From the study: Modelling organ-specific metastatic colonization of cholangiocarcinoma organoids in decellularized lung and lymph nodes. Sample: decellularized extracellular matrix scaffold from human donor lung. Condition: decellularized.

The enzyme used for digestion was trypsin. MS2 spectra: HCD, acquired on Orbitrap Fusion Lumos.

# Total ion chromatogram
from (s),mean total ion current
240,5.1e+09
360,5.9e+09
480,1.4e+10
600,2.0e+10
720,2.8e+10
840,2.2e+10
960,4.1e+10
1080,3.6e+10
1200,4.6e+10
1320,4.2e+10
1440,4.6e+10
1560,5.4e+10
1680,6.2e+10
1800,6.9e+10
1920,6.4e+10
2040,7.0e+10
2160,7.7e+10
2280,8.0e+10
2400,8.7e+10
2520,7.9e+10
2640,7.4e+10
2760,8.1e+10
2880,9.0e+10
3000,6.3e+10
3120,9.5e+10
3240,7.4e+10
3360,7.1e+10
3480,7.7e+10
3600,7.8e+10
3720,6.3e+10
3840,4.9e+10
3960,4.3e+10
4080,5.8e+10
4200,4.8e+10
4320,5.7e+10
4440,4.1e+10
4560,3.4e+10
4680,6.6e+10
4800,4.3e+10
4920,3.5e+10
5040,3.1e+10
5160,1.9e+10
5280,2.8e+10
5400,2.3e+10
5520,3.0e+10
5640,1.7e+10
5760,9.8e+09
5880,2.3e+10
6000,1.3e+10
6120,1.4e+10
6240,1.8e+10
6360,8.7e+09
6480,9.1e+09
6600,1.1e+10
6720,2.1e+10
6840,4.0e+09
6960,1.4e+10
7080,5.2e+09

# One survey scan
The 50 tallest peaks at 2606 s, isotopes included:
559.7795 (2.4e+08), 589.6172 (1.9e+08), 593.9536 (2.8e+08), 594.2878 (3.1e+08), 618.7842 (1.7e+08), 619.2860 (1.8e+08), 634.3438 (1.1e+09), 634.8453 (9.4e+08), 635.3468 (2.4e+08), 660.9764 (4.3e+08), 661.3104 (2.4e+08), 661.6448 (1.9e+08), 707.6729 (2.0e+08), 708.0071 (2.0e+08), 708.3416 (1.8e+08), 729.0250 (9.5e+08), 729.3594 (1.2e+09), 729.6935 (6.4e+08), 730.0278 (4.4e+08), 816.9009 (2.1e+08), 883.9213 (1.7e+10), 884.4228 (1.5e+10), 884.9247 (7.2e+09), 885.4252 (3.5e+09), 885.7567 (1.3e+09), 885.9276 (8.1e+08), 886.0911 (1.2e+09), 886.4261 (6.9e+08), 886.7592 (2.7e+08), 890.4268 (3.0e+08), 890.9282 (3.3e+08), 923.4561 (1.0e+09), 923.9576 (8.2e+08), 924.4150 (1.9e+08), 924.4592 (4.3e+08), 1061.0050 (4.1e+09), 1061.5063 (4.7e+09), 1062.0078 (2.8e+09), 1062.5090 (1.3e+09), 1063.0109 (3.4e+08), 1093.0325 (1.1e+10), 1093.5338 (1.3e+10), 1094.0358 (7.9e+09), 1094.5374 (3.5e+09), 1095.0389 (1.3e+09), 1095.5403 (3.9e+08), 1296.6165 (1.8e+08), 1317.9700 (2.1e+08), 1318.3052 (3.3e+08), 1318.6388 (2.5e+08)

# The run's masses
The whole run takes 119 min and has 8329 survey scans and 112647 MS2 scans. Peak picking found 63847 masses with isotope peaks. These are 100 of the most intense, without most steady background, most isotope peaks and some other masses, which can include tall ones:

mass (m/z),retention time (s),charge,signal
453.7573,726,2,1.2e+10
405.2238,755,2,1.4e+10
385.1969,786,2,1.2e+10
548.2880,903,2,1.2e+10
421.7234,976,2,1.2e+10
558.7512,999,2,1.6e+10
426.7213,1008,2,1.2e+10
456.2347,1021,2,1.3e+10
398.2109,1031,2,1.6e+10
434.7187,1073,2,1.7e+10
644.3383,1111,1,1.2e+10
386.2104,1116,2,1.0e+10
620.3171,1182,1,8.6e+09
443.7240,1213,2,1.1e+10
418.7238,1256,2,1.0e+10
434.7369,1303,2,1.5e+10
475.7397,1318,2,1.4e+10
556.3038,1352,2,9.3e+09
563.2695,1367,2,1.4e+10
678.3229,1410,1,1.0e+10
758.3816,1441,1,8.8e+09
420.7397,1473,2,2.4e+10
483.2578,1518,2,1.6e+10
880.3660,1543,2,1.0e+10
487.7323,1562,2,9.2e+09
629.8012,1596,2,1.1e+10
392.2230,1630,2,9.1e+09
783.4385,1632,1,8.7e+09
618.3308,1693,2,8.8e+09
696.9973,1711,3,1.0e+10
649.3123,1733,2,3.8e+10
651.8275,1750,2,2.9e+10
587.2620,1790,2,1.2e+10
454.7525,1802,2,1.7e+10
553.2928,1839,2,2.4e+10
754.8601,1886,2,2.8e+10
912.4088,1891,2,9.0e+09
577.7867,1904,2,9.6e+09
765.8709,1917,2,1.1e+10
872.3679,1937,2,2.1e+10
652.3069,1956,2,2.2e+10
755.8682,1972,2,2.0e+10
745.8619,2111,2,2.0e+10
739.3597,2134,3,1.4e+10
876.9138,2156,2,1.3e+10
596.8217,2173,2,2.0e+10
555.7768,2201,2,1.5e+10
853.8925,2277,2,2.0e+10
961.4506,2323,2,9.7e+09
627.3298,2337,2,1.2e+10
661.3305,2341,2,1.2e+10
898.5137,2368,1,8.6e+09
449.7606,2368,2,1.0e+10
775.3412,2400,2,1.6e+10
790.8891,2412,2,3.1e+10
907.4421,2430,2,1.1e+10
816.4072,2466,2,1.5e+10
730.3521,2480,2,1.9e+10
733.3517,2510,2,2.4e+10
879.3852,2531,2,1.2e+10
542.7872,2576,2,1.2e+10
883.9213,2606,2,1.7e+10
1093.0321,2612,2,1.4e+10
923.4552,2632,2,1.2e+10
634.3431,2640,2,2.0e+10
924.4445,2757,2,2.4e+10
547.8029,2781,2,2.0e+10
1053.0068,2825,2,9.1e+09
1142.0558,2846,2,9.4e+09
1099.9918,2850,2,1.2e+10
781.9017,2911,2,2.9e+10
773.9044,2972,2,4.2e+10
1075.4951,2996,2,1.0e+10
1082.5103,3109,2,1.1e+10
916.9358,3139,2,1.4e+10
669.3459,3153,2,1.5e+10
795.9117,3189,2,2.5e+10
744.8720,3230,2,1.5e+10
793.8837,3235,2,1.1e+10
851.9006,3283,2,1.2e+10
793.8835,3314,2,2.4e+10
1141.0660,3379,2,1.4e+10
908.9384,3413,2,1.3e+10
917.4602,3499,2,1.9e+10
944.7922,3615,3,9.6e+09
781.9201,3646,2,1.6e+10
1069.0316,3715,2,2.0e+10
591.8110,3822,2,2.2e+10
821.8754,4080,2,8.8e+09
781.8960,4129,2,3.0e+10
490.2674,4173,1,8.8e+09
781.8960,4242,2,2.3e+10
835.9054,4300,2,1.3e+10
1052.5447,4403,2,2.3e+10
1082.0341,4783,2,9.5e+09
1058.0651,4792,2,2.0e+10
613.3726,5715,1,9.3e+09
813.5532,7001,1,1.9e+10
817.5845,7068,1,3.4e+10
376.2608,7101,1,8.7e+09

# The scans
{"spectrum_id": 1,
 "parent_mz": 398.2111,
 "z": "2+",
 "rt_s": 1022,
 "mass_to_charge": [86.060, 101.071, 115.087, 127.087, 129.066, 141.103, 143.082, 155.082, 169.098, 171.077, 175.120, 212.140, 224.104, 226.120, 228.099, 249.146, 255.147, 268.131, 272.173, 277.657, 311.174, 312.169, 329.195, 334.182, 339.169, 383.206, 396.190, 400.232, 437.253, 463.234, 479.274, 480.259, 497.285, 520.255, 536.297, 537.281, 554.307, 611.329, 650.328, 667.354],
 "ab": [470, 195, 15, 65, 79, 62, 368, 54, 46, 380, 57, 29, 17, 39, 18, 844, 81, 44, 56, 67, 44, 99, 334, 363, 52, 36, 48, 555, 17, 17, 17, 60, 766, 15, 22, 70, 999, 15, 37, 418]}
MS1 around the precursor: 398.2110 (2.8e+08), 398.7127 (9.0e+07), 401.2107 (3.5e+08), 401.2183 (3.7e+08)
Ions assigned: 175.120 -> y1, 272.173 -> y2, 329.195 -> y3, 400.232 -> y4, 497.285 -> y5, 249.146 -> y5^2, 554.307 -> y6, 277.657 -> y6^2, 667.354 -> y7, 334.182 -> y7^2, 129.066 -> b2, 396.190 -> b5, 255.147 -> y2-NH3, 312.169 -> y3-NH3, 383.206 -> y4-NH3, 480.259 -> y5-NH3, 537.281 -> y6-NH3, 650.328 -> y7-NH3, 224.104 -> b3-H2O, 101.071 -> a2, 127.087 -> internal GP-CO, 141.103 -> internal PA-CO, 143.082 -> internal P(ox)G-CO, 155.082 -> internal GP, 169.098 -> internal PA, 171.077 -> internal P(ox)G, 226.120 -> internal GPA, 268.131 -> internal P(ox)GP, 339.169 -> internal AP(ox)GP
Plausible peptides: {"GAP(ox)GPAGPR": 0.90}
From: Collagen alpha-1(III) chain (COL3A1, P02461)

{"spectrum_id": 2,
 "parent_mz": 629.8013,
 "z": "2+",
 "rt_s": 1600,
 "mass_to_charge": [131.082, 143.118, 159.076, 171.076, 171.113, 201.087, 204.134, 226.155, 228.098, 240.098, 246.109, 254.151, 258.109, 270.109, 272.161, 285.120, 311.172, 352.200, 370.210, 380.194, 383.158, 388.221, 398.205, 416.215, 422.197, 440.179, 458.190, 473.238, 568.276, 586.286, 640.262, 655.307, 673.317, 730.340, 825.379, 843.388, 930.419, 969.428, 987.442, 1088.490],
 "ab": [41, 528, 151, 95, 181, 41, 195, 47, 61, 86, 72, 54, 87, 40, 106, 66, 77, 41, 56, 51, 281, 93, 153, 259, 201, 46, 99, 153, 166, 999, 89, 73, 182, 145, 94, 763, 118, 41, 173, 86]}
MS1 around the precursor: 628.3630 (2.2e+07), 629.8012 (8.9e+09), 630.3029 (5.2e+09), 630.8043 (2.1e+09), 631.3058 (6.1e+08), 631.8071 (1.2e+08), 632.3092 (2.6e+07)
Ions assigned: 204.134 -> y2, 473.238 -> y5, 730.340 -> y8, 422.197 -> y9^2, 930.419 -> y10, 987.442 -> y11, 1088.490 -> y12, 171.113 -> b2, 272.161 -> b3, 416.215 -> b5, 586.286 -> b7, 673.317 -> b8, 843.388 -> b10, 969.428 -> y11-H2O, 254.151 -> b3-H2O, 311.172 -> b4-H2O, 398.205 -> b5-H2O, 568.276 -> b7-H2O, 655.307 -> b8-H2O, 825.379 -> b10-H2O, 143.118 -> a2, 388.221 -> a5, 131.082 -> internal TG-CO, 159.076 -> internal TG, 171.076 -> internal P(ox)G, 201.087 -> internal SP(ox), 228.098 -> internal TGS-H2O, 240.098 -> internal GSP(ox)-H2O, 246.109 -> internal TGS, 258.109 -> internal GSP(ox), 270.109 -> internal GPD, 383.158 -> internal P(ox)GPD, 440.179 -> internal P(ox)GPDG
Plausible peptides: {"GLTGSP(ox)GSP(ox)GPDGK": 0.75, "other": 0.25}
From: Collagen alpha-1(I) chain (COL1A1, P02452), if the peptide is right

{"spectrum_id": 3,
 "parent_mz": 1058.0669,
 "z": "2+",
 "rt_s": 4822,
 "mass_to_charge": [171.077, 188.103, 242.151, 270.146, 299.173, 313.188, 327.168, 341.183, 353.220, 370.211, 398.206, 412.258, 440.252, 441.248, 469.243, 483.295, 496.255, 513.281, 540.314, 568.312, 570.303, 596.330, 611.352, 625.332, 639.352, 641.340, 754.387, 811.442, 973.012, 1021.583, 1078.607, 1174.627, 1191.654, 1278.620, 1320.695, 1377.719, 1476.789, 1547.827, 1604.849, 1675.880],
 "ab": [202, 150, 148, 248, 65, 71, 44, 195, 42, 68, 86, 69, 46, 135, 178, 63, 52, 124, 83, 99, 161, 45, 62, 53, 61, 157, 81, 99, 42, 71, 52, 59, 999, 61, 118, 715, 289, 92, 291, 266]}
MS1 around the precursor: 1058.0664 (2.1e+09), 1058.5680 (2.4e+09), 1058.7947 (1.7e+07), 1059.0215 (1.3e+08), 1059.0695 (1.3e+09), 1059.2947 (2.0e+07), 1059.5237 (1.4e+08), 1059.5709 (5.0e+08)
Ions assigned: 513.281 -> y5, 570.303 -> y6, 641.340 -> y7, 811.442 -> y9, 1021.583 -> y11, 1078.607 -> y12, 1191.654 -> y13, 596.330 -> y13^2, 1320.695 -> y14, 1377.719 -> y15, 1476.789 -> y16, 1547.827 -> y17, 1604.849 -> y18, 1675.880 -> y19, 973.012 -> y22^2, 341.183 -> b4, 440.252 -> b5, 568.312 -> b7, 639.352 -> b8, 496.255 -> y5-NH3, 1174.627 -> y13-NH3, 313.188 -> a4, 412.258 -> a5, 540.314 -> a7, 611.352 -> a8, 171.077 -> internal P(ox)G, 242.151 -> internal GIA, 270.146 -> internal P(ox)GV, 299.173 -> internal VAGA, 398.206 -> internal P(ox)GVAG, 469.243 -> internal P(ox)GVAGA
Plausible peptides: {"GLP(ox)GVAGAVGEP(ox)GPLGIAGPP(ox)GAR": 0.70, "other": 0.30}
From: Collagen alpha-2(I) chain (COL1A2, P08123), if the peptide is right

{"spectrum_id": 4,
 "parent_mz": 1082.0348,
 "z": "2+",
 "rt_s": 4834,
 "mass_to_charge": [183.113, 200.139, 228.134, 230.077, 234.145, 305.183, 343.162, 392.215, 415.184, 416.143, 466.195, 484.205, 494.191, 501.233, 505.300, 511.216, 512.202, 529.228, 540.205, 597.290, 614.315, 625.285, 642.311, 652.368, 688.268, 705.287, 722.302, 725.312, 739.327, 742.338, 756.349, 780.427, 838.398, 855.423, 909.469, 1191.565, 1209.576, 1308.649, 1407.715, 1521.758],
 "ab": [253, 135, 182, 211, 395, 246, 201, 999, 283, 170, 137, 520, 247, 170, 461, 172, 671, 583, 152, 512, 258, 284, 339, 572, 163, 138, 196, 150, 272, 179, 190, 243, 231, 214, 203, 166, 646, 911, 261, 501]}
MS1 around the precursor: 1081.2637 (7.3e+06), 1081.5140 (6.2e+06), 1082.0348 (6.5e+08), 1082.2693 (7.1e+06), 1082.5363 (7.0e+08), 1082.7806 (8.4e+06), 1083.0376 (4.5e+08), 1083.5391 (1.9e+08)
Ions assigned: 234.145 -> y2, 305.183 -> y3, 392.215 -> y4, 505.300 -> y5, 652.368 -> y6, 780.427 -> y7, 909.469 -> y8, 1209.576 -> y11, 1308.649 -> y12, 1407.715 -> y13, 1521.758 -> y14, 415.184 -> b4, 529.228 -> b5, 642.311 -> b6, 756.349 -> b7, 855.423 -> b8, 1191.565 -> y11-H2O, 511.216 -> b5-H2O, 512.202 -> b5-NH3, 625.285 -> b6-NH3, 739.327 -> b7-NH3, 838.398 -> b8-NH3, 501.233 -> a5, 614.315 -> a6, 200.139 -> internal NI-CO, 228.134 -> internal NI, 230.077 -> internal DN, 343.162 -> internal DNI, 416.143 -> internal GEDN
Plausible peptides: {"LGEDNINVVEGNEQFISASK": 0.99}
From: Serine protease 1 (PRSS1, P00760, Bos taurus), a common contaminant

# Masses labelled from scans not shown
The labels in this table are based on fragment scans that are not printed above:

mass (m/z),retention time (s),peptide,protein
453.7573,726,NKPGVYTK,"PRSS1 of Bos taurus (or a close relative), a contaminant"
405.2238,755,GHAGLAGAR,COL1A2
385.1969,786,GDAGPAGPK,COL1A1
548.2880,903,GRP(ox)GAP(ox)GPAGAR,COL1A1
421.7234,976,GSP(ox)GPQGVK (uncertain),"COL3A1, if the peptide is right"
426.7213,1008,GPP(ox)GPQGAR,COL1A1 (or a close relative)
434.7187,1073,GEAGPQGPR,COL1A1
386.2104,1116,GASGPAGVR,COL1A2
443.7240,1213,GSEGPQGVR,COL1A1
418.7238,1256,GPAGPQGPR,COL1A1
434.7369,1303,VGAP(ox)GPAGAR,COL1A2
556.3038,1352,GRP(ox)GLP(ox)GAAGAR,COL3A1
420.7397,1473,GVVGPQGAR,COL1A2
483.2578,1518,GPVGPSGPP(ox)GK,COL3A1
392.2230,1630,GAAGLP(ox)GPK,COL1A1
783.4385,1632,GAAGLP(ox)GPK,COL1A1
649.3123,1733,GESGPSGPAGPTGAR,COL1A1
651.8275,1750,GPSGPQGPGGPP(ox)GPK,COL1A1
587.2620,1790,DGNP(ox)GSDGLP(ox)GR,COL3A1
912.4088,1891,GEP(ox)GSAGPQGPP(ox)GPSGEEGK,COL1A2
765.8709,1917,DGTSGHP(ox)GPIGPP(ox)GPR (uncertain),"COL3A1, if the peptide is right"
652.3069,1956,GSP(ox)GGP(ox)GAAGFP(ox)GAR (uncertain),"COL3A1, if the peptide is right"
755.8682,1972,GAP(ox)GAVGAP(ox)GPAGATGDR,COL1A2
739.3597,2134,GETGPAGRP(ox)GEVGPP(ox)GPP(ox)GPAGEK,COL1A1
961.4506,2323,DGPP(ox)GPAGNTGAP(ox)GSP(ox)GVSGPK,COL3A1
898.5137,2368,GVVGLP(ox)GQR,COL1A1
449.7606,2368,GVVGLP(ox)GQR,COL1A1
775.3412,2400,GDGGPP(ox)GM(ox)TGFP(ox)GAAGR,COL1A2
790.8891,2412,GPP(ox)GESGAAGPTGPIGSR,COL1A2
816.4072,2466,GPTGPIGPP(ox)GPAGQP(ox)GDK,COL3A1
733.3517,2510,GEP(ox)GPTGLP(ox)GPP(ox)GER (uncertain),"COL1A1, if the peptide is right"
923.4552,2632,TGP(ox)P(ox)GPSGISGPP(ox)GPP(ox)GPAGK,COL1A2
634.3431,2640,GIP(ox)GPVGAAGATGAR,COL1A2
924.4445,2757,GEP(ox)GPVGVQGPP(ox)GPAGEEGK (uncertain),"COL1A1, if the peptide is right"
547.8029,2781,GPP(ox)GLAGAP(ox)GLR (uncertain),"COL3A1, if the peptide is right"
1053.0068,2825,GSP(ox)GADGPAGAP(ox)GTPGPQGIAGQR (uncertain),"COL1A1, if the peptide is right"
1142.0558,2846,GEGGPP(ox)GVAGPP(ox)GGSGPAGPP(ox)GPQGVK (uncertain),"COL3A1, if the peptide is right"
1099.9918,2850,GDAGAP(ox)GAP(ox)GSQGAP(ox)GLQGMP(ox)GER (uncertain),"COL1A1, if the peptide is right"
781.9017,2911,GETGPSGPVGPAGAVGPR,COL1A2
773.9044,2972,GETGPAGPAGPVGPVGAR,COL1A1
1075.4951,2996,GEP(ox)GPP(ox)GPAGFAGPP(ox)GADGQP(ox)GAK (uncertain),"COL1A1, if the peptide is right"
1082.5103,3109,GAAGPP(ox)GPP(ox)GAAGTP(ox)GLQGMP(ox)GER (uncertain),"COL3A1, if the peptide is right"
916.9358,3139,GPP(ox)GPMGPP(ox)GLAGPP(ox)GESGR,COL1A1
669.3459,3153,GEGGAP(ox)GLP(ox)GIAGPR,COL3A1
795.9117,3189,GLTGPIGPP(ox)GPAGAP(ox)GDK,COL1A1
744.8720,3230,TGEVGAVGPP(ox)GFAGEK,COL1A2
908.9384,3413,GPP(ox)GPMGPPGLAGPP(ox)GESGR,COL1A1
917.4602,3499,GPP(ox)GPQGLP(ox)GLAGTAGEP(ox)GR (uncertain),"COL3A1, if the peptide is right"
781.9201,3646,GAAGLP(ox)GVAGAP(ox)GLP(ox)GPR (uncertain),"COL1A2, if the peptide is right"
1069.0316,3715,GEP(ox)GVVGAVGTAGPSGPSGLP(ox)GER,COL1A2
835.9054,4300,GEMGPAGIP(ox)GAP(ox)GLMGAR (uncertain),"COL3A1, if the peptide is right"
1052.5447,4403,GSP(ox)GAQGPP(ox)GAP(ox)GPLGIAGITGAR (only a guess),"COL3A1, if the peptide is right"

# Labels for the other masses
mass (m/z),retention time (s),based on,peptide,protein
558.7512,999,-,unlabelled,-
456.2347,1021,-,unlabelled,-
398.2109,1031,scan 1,GAP(ox)GPAGPR,COL3A1
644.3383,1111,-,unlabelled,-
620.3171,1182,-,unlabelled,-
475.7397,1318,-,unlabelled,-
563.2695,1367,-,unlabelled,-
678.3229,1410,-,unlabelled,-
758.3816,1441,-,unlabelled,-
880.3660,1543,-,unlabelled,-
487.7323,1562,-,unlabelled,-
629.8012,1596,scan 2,GLTGSP(ox)GSP(ox)GPDGK (uncertain),"COL1A1, if the peptide is right"
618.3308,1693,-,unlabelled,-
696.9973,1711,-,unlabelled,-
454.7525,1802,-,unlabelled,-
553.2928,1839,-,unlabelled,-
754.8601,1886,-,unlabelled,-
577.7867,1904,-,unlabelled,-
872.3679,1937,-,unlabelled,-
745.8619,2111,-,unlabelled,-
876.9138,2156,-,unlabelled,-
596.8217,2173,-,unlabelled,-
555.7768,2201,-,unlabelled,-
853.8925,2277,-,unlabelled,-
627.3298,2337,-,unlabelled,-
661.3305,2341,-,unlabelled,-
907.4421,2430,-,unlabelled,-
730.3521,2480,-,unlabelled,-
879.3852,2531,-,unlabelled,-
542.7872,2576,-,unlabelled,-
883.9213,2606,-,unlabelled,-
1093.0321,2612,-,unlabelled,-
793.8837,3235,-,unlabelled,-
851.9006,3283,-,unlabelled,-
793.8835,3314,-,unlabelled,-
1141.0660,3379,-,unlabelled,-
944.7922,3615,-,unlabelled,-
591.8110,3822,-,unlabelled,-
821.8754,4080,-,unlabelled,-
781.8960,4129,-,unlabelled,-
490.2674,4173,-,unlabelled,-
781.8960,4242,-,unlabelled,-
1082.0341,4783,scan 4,LGEDNINVVEGNEQFISASK,"PRSS1 of Bos taurus, a contaminant"
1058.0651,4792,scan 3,GLP(ox)GVAGAVGEP(ox)GPLGIAGPP(ox)GAR (uncertain),"COL1A2, if the peptide is right"
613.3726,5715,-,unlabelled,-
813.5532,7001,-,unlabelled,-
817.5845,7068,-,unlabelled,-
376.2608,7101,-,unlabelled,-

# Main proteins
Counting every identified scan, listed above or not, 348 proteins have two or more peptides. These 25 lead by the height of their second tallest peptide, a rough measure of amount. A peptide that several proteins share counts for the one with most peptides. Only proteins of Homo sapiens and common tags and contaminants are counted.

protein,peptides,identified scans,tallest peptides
"Collagen alpha-1(I) chain (COL1A1, P02452)",96,481,4.2e+10 3.8e+10 3.1e+10
"Collagen alpha-2(I) chain (COL1A2, P08123)",79,373,3.1e+10 2.9e+10 2.4e+10
"Collagen alpha-1(III) chain (COL3A1, P02461)",60,345,2.3e+10 2.2e+10 2.0e+10
"Serine protease 1 (PRSS1, P00760, Bos taurus), a common contaminant",37,221,1.2e+10 9.5e+09 7.9e+09
"Elastin (ELN, P15502)",95,241,7.1e+09 7.1e+09 5.7e+09
"Collagen alpha-2(VI) chain (COL6A2, P12110)",101,437,6.2e+09 5.2e+09 4.0e+09
"Serum amyloid P-component (APCS, P02743)",20,54,4.3e+09 4.2e+09 3.0e+09
"Collagen alpha-1(VI) chain (COL6A1, P12109)",139,449,4.4e+09 3.8e+09 3.6e+09
"Collagen alpha-3(VI) chain (COL6A3, P12111)",292,794,4.8e+09 3.5e+09 3.4e+09
"Metalloproteinase inhibitor 3 (TIMP3, P35625)",23,98,5.5e+09 3.3e+09 1.7e+09
"Collagen alpha-2(IV) chain (COL4A2, P08572)",52,151,2.9e+09 2.5e+09 1.7e+09
"Collagen alpha-1(IV) chain (COL4A1, P02462)",35,90,3.1e+09 2.0e+09 1.4e+09
"Microfibril-associated glycoprotein 4 (MFAP4, P55083)",23,81,2.7e+09 1.6e+09 6.0e+08
"Basement membrane-specific heparan sulfate proteoglycan core protein (HSPG2, P98160)",253,518,1.5e+09 1.4e+09 1.4e+09
"Protease 1 (P15636, Achromobacter lyticus), a common contaminant",33,60,1.9e+09 1.1e+09 8.2e+08
"Periostin (POSTN, Q15063)",71,192,3.2e+09 1.0e+09 8.6e+08
"Collagen alpha-2(V) chain (COL5A2, P05997)",31,57,1.4e+09 1.0e+09 8.7e+08
"Vitronectin (VTN, P04004)",28,101,2.9e+09 8.7e+08 8.1e+08
"EMILIN-1 (EMILIN1, Q9Y6C2)",48,93,8.7e+08 8.5e+08 2.9e+08
"Protein AMBP (AMBP, P02760)",17,142,9.7e+08 7.9e+08 5.9e+08
"Fibrillin-1 (FBN1, P35555)",124,252,2.3e+09 7.7e+08 7.6e+08
"Laminin subunit alpha-5 (LAMA5, O15230)",133,257,8.2e+08 6.8e+08 5.6e+08
"Antileukoproteinase (SLPI, P03973)",14,35,1.1e+09 6.6e+08 6.0e+08
"Albumin (ALB, P02768)",49,87,1.0e+09 6.4e+08 4.6e+08
"Laminin subunit beta-2 (LAMB2, P55268)",87,190,8.3e+08 5.5e+08 5.1e+08